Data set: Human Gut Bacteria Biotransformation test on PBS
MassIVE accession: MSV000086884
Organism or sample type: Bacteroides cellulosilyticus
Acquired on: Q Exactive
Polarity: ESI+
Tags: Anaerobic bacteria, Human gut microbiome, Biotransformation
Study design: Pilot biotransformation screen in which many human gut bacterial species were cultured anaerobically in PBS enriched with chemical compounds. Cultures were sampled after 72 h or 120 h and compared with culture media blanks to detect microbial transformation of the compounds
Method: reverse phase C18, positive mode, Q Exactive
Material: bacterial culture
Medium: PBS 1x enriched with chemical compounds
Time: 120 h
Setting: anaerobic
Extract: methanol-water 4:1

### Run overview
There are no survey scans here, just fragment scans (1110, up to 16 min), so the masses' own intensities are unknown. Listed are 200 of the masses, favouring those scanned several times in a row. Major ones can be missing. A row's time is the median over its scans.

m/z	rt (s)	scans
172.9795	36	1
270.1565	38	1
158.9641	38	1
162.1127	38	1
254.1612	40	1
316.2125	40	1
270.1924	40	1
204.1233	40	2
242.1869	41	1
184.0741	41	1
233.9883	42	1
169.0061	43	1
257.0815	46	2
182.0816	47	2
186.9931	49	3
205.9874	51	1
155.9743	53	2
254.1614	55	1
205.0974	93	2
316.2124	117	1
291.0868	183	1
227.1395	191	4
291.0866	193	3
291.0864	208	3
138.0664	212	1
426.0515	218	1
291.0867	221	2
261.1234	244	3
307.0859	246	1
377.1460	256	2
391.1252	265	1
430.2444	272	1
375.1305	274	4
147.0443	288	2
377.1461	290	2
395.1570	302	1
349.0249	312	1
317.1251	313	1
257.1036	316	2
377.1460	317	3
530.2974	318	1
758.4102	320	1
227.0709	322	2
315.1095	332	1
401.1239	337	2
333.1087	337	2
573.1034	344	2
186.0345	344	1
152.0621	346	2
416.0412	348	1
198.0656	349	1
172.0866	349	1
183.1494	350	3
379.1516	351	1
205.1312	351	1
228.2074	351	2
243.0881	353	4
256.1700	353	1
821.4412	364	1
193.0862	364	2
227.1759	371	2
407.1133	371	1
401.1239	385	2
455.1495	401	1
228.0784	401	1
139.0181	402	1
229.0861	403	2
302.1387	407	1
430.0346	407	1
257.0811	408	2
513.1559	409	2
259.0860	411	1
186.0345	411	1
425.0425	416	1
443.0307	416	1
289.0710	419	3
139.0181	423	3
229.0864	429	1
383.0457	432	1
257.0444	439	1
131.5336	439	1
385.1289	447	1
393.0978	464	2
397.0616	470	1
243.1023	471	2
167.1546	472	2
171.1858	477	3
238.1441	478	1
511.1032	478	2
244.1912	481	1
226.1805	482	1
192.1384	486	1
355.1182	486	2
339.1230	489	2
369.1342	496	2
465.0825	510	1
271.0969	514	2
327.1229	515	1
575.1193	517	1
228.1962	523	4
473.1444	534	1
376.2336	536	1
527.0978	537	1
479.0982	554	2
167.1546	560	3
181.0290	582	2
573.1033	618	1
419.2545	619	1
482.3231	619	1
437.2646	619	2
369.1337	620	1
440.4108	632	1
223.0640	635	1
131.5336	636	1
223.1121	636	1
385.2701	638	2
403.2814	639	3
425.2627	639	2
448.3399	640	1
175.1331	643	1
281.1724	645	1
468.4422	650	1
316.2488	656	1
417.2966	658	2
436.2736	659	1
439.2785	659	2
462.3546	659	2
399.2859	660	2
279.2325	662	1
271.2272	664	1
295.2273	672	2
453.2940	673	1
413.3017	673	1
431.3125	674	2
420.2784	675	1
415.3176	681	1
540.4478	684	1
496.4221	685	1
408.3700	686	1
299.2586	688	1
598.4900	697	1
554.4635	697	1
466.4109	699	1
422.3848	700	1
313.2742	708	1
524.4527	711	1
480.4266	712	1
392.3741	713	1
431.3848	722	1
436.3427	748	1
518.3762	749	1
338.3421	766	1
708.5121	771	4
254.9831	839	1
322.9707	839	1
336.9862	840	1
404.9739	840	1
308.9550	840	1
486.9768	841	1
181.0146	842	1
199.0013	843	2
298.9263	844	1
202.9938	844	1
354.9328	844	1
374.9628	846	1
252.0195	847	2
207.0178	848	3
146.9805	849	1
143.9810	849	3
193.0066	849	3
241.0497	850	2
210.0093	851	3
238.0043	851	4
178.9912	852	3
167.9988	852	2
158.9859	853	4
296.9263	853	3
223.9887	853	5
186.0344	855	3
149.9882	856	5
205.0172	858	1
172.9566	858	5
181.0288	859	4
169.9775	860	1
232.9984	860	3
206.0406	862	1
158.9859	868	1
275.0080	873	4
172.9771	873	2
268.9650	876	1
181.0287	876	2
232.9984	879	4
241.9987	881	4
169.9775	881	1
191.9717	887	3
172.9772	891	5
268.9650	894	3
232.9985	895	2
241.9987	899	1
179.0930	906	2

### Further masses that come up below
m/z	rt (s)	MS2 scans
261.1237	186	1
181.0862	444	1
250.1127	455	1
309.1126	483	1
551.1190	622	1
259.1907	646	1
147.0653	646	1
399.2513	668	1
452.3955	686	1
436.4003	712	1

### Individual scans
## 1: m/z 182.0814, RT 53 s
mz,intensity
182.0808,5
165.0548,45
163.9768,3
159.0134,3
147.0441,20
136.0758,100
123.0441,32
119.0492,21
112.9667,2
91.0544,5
Neutral losses: H3N (ammonia) to 165.0548, CH2O2 (formic acid (or H2O + CO)) to 136.0758. Diagnostic: 136.0758 tyrosine immonium, 91.0544 benzyl/tropylium. [M+H]+, C9H11NO3, NC(Cc1ccc(O)cc1)C(=O)O, Tyrosine [level 2] Regioisomers cannot be ruled out by MS2.

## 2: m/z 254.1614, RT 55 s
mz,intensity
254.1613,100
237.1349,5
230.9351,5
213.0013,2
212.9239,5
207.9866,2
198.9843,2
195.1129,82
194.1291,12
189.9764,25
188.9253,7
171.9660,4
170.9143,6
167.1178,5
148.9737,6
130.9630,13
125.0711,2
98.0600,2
Assigned ions: 237.1349 C11H17N4O2+, 195.1129 C10H15N2O2+, 194.1291 C10H16N3O+. Tentatively Verpacamide A, NC(N)=NCCCC1NC(=O)C2CCCN2C1=O or a related isomer (C11H19N5O2, [M+H]+).

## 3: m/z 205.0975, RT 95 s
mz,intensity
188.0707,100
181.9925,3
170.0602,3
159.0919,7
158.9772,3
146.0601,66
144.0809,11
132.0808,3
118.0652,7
The precursor loses H3N (ammonia) to 188.0707, CH2O2 (formic acid (or H2O + CO)) to 159.0919. Marker ions: 159.0919 tryptophan immonium. [M+H]+, C11H12N2O2, c1ccc2[nH]cc(CC(N)C(=O)O)c2c1, Tryptophan [level 2] Could also be O=C(O)CNCc1c[nH]c2ccccc12.

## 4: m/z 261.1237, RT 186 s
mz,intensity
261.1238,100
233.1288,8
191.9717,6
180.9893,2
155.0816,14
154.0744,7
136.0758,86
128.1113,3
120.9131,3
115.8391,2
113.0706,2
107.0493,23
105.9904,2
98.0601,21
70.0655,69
[M+H]+, C14H16N2O3, C1(O)=NC(Cc2ccc(O)cc2)C(=O)N2CCCC12, cyclo(tyrosyl-prolyl) [level 2] Isomers are not excluded.

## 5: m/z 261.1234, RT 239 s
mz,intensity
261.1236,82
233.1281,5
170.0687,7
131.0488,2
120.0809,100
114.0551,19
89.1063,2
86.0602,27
Fragments: 233.1281 C13H17N2O2+, 120.0809 C8H10N+, 114.0551 C5H8NO2+. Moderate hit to cyclo(Phe-4-Hyp), O=C1NC(Cc2ccccc2)C(=O)N2CC(O)CC12; C14H16N2O3 as [M+H]+. The formula is firmer than the structure.

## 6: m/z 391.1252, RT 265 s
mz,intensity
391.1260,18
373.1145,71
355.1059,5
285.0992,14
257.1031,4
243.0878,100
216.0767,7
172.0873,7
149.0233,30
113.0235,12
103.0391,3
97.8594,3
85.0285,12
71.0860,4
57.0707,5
Peaks explained: 373.1145 C17H17N4O6+, 243.0878 C12H11N4O2+, 149.0233 C8H5O3+. Tentatively Cc1cc2nc3c(=O)[nH]c(=O)nc-3n(CC(O)C(O)C(O)C(=O)O)c2cc1C (C17H18N4O7, [M+H]+). Class: Pteridines and derivatives.
Ranked candidates for C17H18N4O7 [M+H]+:
0.61 Cc1cc2nc3c(=O)[nH]c(=O)nc-3n(CC(O)C(O)C(O)C(=O)O)c2cc1C
0.39 none of these

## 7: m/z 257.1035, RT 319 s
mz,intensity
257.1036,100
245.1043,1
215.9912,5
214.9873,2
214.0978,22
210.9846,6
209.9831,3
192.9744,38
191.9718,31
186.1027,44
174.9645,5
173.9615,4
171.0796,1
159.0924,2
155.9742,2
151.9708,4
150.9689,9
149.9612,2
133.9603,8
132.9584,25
Peaks explained: 214.0978 C12H12N3O+, 186.1027 C11H12N3+, 159.0924 C10H11N2+. [M+H]+ of C13H12N4O2, probably Lumiflavin, Cc1cc2nc3c(O)nc(=O)nc-3n(C)c2cc1C.

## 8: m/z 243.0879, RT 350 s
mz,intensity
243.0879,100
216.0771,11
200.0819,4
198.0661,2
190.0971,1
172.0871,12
Assigned product ions: 216.0771 C11H10N3O2+, 200.0819 C11H10N3O+, 198.0661 C11H8N3O+, 172.0871 C10H10N3+. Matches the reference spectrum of lumichrome. Formula C12H10N4O2, ion [M+H]+, structure Cc1cc2nc3nc(O)nc(O)c3nc2cc1C.

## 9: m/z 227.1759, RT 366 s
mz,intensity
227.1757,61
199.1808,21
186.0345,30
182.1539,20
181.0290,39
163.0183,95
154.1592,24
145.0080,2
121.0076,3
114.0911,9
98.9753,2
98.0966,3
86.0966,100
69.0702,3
Fragments: 154.1592 C10H20N+, 86.0966 C5H12N+. Tentatively Cyclo(L-leucyl-leucyl), CC(C)CC1NC(=O)C(CC(C)C)NC1=O or a related isomer (C12H22N2O2, [M+H]+). Class: Carboxylic acids and derivatives.

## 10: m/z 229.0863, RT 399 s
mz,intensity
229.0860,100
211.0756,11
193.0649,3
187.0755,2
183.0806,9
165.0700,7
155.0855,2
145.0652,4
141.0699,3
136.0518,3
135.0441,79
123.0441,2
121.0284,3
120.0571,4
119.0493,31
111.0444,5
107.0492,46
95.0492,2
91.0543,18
Peaks explained: 135.0441 C8H7O2+, 107.0492 C7H7O+. [M+H]+ of C14H12O3, probably O=C1C=C(C=Cc2ccc(O)cc2)C=C(O)C1. Class: Stilbenes.
Ranked candidates for C14H12O3 [M+H]+:
0.75 O=C1C=C(C=Cc2ccc(O)cc2)C=C(O)C1
0.25 none of these

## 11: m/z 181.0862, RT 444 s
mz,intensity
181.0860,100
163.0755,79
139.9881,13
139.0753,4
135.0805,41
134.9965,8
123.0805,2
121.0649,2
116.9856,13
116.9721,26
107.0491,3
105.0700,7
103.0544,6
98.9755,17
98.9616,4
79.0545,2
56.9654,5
Tentatively 1-acetyl-2,4-dimethoxybenzene, COc1ccc(C(C)=O)c(OC)c1 (C10H12O3, [M+H]+).
Ranked candidates for C10H12O3 [M+H]+:
0.62 1-acetyl-2,4-dimethoxybenzene, COc1ccc(C(C)=O)c(OC)c1
0.09 2',6'-Dimethoxyacetophenone, COc1cccc(OC)c1C(C)=O
0.07 COc1cc(C)c(C(C)=O)c(O)c1
0.03 1-(2-hydroxy-6-methoxy-4-methylphenyl)ethan-1-one, COc1cc(C)cc(O)c1C(C)=O
0.19 none of these

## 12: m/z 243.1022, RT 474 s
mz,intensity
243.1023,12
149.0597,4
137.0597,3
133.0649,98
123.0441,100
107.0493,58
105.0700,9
Assigned product ions: 133.0649 C9H9O+, 123.0441 C7H7O2+. [M+H]+ of Equol (C15H14O3); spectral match. Oc1ccc(C2COc3cc(O)ccc3C2)cc1

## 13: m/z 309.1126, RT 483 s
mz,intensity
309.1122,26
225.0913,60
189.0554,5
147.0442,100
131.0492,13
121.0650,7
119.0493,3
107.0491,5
Diagnostic: 147.0442 coumaroyl acylium. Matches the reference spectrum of Bisdemethoxycurcumin. Formula C19H16O4, ion [M+H]+, structure O=C(C=Cc1ccc(O)cc1)CC(=O)C=Cc1ccc(O)cc1. Ambiguous: 5-hydroxy-1,7-bis(4-hydroxyphenyl)hepta-1,4,6-trien-3-one (O=C(C=Cc1ccc(O)cc1)C=C(O)C=Cc1ccc(O)cc1) fits too.

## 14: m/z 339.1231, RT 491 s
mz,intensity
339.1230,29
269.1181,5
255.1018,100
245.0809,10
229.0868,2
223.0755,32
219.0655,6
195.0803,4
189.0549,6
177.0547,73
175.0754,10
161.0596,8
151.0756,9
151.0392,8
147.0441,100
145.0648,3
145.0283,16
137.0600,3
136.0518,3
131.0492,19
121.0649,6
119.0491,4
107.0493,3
Fragment formulas: 255.1018 C16H15O3+, 147.0441 C9H7O2+. Demethoxycurcumin, C20H18O5, [M+H]+, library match (level 2). SMILES COc1cc(C=CC(=O)CC(=O)C=Cc2ccc(O)cc2)ccc1O Regioisomers cannot be ruled out by MS2.

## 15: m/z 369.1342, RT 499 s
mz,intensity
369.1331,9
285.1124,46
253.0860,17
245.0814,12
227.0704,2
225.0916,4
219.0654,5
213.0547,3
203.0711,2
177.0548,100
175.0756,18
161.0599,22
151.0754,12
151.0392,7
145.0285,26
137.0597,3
Assigned ions: 285.1124 C17H17O4+, 177.0548 C10H9O3+, 161.0599 C10H9O2+, 145.0285 C9H5O2+. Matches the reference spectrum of curcumin. Formula C21H20O6, ion [M+H]+, structure c1cc(C=CC(=O)CC(=O)C=Cc2ccc(O)c(OC)c2)cc(OC)c1O. The isomer COc1ccc(C=CC(=O)CC(=O)C=Cc2cccc(O)c2OC)cc1O fits about as well.

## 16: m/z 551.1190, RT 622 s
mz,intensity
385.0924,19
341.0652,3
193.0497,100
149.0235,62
[M+H]+ of C28H22O12, probably O=C(O)c1ccc(C(=O)OCCOC(=O)c2ccc(C(=O)OCCOC(=O)c3ccc(C(=O)O)cc3)cc2)cc1.
Ranked candidates for C28H22O12 [M+H]+:
0.74 O=C(O)c1ccc(C(=O)OCCOC(=O)c2ccc(C(=O)OCCOC(=O)c3ccc(C(=O)O)cc3)cc2)cc1
0.26 none of these

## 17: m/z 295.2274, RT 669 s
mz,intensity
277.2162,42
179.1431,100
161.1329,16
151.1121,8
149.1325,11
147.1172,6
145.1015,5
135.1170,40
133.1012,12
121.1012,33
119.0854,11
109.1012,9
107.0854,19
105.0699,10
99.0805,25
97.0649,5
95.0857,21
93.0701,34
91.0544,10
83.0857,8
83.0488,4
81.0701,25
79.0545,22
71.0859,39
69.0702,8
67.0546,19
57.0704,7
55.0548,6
The precursor loses H2O (water) to 277.2162. [M+H]+ of FA 18:3;O, C18H30O3; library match, given at the level the spectrum supports.

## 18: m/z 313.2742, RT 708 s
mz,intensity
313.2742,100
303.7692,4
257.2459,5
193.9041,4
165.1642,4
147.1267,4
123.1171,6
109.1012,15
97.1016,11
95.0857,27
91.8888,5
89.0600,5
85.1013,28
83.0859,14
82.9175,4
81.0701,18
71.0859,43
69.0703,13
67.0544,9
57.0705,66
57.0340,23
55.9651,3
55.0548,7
Fragments: 85.1013 C6H13+, 71.0859 C5H11+, 57.0705 C4H9+. Probably MG 16:0, C19H38O4, as [M+H-H2O]+.

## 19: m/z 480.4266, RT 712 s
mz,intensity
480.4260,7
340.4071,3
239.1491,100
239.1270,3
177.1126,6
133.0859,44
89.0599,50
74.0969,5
Tentatively 2-[2-[2-[2-(2-hexadecoxyethoxy)ethoxy]ethoxy]ethoxy]ethanol, CCCCCCCCCCCCCCCCOCCOCCOCCOCCOCCO or a related isomer (C26H54O6, [M+NH4]+).

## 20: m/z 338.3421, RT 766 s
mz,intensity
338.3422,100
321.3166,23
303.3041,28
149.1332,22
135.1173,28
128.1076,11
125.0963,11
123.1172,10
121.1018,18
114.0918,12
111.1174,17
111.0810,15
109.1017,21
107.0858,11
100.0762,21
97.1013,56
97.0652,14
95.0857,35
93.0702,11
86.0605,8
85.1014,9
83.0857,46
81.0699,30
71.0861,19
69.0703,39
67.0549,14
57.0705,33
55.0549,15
Fragments: 97.1013 C7H13+, 83.0857 C6H11+, 69.0703 C5H9+. Tentatively the lipid FA 22:1 amide (C22H43NO, [M+H]+).

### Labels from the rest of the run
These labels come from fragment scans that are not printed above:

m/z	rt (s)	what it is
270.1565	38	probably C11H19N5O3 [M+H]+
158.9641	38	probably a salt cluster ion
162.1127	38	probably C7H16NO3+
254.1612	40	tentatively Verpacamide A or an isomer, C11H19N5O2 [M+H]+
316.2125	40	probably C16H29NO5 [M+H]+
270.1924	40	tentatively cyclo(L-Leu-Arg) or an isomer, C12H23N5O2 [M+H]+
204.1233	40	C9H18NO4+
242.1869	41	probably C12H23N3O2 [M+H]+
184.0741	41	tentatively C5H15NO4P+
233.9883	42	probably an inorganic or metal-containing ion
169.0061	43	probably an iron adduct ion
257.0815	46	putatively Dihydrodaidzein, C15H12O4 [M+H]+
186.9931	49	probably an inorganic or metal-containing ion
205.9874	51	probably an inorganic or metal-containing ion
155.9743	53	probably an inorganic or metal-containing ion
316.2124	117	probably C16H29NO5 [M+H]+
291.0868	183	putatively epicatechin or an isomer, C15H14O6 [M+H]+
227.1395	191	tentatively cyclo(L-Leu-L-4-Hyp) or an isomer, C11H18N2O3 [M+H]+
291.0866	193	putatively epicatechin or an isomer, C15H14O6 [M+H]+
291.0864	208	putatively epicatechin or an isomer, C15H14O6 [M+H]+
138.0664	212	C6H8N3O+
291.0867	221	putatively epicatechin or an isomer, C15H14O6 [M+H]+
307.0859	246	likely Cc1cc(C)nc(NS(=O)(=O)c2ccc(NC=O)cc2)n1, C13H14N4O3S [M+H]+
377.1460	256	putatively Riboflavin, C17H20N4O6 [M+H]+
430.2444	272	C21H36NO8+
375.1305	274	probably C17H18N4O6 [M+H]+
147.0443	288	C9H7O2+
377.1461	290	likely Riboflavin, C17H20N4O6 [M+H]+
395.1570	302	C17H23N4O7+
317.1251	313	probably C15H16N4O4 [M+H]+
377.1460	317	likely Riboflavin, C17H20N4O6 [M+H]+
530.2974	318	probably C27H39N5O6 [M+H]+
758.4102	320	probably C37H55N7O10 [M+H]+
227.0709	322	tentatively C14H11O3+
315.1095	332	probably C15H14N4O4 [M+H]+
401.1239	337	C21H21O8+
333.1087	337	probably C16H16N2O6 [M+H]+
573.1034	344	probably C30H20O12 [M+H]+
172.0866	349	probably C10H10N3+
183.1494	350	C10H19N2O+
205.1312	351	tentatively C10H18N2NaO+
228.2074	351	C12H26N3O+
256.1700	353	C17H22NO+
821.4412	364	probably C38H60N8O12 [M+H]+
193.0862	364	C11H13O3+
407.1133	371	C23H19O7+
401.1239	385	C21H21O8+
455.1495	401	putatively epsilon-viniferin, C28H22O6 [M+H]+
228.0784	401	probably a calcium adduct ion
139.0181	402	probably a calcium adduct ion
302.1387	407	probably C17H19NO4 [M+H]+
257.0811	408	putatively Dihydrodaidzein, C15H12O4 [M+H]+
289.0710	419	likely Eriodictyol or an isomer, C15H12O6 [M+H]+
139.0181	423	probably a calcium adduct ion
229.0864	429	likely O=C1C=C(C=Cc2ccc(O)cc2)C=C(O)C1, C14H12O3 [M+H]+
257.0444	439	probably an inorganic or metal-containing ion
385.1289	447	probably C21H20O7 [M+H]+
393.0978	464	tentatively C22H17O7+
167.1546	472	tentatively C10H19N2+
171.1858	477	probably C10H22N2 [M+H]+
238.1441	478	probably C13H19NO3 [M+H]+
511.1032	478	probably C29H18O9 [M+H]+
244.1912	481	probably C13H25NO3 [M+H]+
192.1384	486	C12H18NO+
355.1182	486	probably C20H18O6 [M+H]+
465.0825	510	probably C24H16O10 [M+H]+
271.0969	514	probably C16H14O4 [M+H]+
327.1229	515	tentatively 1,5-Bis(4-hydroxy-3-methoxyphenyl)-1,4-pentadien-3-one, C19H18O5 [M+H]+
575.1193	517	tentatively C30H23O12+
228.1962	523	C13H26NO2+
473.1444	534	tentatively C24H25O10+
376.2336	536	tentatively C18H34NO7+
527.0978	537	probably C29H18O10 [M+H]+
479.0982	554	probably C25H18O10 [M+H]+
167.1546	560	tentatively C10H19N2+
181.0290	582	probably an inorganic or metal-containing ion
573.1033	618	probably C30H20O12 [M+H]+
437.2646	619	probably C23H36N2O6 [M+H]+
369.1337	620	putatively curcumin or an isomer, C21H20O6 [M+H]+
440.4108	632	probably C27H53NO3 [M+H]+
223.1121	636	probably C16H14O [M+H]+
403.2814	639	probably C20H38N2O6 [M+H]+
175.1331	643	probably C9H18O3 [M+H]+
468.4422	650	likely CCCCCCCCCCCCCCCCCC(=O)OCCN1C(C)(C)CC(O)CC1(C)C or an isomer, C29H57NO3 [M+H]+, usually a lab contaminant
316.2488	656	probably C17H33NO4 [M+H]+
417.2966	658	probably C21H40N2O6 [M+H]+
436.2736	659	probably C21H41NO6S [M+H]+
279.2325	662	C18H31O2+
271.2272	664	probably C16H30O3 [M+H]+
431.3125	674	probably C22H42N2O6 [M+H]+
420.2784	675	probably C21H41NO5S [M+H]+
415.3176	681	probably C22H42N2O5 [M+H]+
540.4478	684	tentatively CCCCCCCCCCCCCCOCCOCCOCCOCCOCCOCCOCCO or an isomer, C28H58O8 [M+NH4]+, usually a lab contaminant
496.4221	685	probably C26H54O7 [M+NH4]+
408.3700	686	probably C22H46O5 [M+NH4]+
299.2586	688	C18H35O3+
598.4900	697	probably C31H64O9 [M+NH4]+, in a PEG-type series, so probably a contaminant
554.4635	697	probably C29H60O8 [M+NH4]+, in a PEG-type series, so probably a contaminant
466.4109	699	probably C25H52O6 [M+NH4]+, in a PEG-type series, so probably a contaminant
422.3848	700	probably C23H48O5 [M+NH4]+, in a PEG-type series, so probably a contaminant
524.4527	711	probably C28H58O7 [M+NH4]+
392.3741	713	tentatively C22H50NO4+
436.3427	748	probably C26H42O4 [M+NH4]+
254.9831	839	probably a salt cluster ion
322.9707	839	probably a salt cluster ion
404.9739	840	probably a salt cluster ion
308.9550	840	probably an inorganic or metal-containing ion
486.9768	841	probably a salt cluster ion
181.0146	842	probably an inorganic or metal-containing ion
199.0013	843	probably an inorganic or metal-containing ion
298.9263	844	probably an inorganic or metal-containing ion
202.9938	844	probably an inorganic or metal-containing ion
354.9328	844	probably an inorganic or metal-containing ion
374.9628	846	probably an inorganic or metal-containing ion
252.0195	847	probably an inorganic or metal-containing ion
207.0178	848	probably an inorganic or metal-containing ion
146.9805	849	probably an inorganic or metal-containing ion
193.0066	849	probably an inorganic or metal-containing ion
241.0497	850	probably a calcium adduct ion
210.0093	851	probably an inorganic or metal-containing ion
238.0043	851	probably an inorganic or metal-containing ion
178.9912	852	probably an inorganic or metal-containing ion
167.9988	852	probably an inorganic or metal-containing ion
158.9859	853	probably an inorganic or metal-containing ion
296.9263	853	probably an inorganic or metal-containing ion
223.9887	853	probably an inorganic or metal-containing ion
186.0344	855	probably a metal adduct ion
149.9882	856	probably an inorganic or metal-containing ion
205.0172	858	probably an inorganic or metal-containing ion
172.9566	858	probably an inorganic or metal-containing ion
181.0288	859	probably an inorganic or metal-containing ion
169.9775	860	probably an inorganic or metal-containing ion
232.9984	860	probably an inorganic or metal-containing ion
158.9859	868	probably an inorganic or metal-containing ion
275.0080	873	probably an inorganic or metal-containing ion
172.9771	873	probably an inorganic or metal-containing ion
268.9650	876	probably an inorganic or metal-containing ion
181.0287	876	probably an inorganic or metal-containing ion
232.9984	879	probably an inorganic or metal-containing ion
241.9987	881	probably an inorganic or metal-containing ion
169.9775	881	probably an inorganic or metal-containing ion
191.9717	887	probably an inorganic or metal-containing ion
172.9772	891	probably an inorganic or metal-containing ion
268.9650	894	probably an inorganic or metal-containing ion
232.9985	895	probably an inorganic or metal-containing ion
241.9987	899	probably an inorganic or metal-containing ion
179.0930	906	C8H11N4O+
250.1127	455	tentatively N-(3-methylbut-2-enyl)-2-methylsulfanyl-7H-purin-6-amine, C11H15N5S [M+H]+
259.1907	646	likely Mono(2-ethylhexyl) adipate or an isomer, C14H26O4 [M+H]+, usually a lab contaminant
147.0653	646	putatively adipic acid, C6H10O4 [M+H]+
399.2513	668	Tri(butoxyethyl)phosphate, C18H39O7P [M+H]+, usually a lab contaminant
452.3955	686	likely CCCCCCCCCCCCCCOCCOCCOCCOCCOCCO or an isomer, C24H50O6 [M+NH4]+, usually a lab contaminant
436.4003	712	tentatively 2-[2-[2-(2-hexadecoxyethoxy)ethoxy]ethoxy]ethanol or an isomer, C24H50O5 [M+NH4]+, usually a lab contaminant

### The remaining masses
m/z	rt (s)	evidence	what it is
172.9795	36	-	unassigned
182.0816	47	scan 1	putatively Tyrosine, C9H11NO3 [M+H]+
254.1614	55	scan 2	tentatively Verpacamide A or an isomer, C11H19N5O2 [M+H]+
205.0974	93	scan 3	putatively Tryptophan or an isomer, C11H12N2O2 [M+H]+
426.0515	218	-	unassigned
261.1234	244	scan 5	tentatively cyclo(Phe-4-Hyp) or an isomer, C14H16N2O3 [M+H]+
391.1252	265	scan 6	tentatively Cc1cc2nc3c(=O)[nH]c(=O)nc-3n(CC(O)C(O)C(O)C(=O)O)c2cc1C, C17H18N4O7 [M+H]+
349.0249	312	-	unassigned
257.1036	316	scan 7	likely Lumiflavin, C13H12N4O2 [M+H]+
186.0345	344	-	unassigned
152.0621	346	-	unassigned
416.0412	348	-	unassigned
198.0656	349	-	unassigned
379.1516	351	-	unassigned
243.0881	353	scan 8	putatively lumichrome, C12H10N4O2 [M+H]+
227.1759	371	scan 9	tentatively Cyclo(L-leucyl-leucyl) or an isomer, C12H22N2O2 [M+H]+
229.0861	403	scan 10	likely O=C1C=C(C=Cc2ccc(O)cc2)C=C(O)C1, C14H12O3 [M+H]+
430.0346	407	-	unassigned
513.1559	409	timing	probably [2M+H]+ of the molecule that gives 257.0811 (putatively Dihydrodaidzein)
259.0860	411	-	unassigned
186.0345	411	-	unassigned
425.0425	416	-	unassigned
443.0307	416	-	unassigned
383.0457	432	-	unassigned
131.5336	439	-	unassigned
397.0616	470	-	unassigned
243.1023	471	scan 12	putatively Equol, C15H14O3 [M+H]+
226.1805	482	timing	probably [M+H-H2O]+ of the molecule that gives 244.1912 (C13H25NO3)
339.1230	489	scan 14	putatively Demethoxycurcumin, C20H18O5 [M+H]+
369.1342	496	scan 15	putatively curcumin or an isomer, C21H20O6 [M+H]+
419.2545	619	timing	probably [M+H-H2O]+ of the molecule that gives 437.2646 (C23H36N2O6)
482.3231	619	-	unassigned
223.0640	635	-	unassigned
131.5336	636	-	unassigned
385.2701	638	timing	probably [M+H-H2O]+ of the molecule that gives 403.2814 (C20H38N2O6)
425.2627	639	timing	probably [M+Na]+ of the molecule that gives 403.2814 (C20H38N2O6)
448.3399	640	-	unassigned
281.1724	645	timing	probably [M+Na]+ of the molecule that gives 259.1907 (likely Mono(2-ethylhexyl) adipate or an isomer), usually a lab contaminant
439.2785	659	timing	probably [M+Na]+ of the molecule that gives 417.2966 (C21H40N2O6)
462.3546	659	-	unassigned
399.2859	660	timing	probably [M+H-H2O]+ of the molecule that gives 417.2966 (C21H40N2O6)
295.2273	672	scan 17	putatively FA 18:3;O, C18H30O3 [M+H]+
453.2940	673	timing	probably [M+Na]+ of the molecule that gives 431.3125 (C22H42N2O6)
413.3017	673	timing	probably [M+H-H2O]+ of the molecule that gives 431.3125 (C22H42N2O6)
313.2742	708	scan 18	likely MG 16:0, C19H38O4 [M+H-H2O]+
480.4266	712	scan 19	tentatively 2-[2-[2-[2-(2-hexadecoxyethoxy)ethoxy]ethoxy]ethoxy]ethanol or an isomer, C26H54O6 [M+NH4]+, usually a lab contaminant
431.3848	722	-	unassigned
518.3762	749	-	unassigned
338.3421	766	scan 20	tentatively FA 22:1 amide, C22H43NO [M+H]+, usually a lab contaminant
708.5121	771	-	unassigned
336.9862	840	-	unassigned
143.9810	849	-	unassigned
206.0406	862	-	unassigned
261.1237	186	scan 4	putatively cyclo(tyrosyl-prolyl), C14H16N2O3 [M+H]+
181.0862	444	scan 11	tentatively 1-acetyl-2,4-dimethoxybenzene, C10H12O3 [M+H]+
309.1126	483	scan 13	putatively Bisdemethoxycurcumin or an isomer, C19H16O4 [M+H]+
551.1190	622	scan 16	likely O=C(O)c1ccc(C(=O)OCCOC(=O)c2ccc(C(=O)OCCOC(=O)c3ccc(C(=O)O)cc3)cc2)cc1, C28H22O12 [M+H]+, usually a lab contaminant

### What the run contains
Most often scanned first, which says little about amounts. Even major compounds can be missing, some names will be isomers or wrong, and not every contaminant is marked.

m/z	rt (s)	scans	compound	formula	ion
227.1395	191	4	tentatively cyclo(L-Leu-L-4-Hyp) or an isomer	C11H18N2O3	[M+H]+
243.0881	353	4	putatively lumichrome	C12H10N4O2	[M+H]+
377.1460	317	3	likely Riboflavin	C17H20N4O6	[M+H]+
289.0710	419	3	likely Eriodictyol or an isomer	C15H12O6	[M+H]+
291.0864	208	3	putatively epicatechin or an isomer	C15H14O6	[M+H]+
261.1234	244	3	tentatively cyclo(Phe-4-Hyp) or an isomer	C14H16N2O3	[M+H]+
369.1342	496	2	putatively curcumin or an isomer	C21H20O6	[M+H]+
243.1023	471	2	putatively Equol	C15H14O3	[M+H]+
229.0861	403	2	likely O=C1C=C(C=Cc2ccc(O)cc2)C=C(O)C1	C14H12O3	[M+H]+
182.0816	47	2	putatively Tyrosine	C9H11NO3	[M+H]+
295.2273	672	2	putatively FA 18:3;O	C18H30O3	[M+H]+
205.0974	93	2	putatively Tryptophan or an isomer	C11H12N2O2	[M+H]+
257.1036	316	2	likely Lumiflavin	C13H12N4O2	[M+H]+
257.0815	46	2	putatively Dihydrodaidzein	C15H12O4	[M+H]+
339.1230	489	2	putatively Demethoxycurcumin	C20H18O5	[M+H]+
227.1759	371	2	tentatively Cyclo(L-leucyl-leucyl) or an isomer	C12H22N2O2	[M+H]+
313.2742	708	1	likely MG 16:0	C19H38O4	[M+H-H2O]+
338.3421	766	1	tentatively FA 22:1 amide, usually a lab contaminant	C22H43NO	[M+H]+
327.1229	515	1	tentatively 1,5-Bis(4-hydroxy-3-methoxyphenyl)-1,4-pentadien-3-one	C19H18O5	[M+H]+
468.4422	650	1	likely CCCCCCCCCCCCCCCCCC(=O)OCCN1C(C)(C)CC(O)CC1(C)C or an isomer, usually a lab contaminant	C29H57NO3	[M+H]+
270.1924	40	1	tentatively cyclo(L-Leu-Arg) or an isomer	C12H23N5O2	[M+H]+
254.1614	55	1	tentatively Verpacamide A or an isomer	C11H19N5O2	[M+H]+
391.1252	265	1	tentatively Cc1cc2nc3c(=O)[nH]c(=O)nc-3n(CC(O)C(O)C(O)C(=O)O)c2cc1C	C17H18N4O7	[M+H]+
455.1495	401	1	putatively epsilon-viniferin	C28H22O6	[M+H]+
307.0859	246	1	likely Cc1cc(C)nc(NS(=O)(=O)c2ccc(NC=O)cc2)n1	C13H14N4O3S	[M+H]+
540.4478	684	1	tentatively CCCCCCCCCCCCCCOCCOCCOCCOCCOCCOCCOCCO or an isomer, usually a lab contaminant	C28H58O8	[M+NH4]+
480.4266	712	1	tentatively 2-[2-[2-[2-(2-hexadecoxyethoxy)ethoxy]ethoxy]ethoxy]ethanol or an isomer, usually a lab contaminant	C26H54O6	[M+NH4]+
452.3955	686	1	likely CCCCCCCCCCCCCCOCCOCCOCCOCCOCCO or an isomer, usually a lab contaminant	C24H50O6	[M+NH4]+
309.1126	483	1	putatively Bisdemethoxycurcumin or an isomer	C19H16O4	[M+H]+
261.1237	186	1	putatively cyclo(tyrosyl-prolyl)	C14H16N2O3	[M+H]+
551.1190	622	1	likely O=C(O)c1ccc(C(=O)OCCOC(=O)c2ccc(C(=O)OCCOC(=O)c3ccc(C(=O)O)cc3)cc2)cc1, usually a lab contaminant	C28H22O12	[M+H]+
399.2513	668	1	Tri(butoxyethyl)phosphate, usually a lab contaminant	C18H39O7P	[M+H]+
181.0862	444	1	tentatively 1-acetyl-2,4-dimethoxybenzene	C10H12O3	[M+H]+
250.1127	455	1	tentatively N-(3-methylbut-2-enyl)-2-methylsulfanyl-7H-purin-6-amine	C11H15N5S	[M+H]+
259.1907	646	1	likely Mono(2-ethylhexyl) adipate or an isomer, usually a lab contaminant	C14H26O4	[M+H]+
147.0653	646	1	putatively adipic acid	C6H10O4	[M+H]+
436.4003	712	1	tentatively 2-[2-[2-(2-hexadecoxyethoxy)ethoxy]ethoxy]ethanol or an isomer, usually a lab contaminant	C24H50O5	[M+NH4]+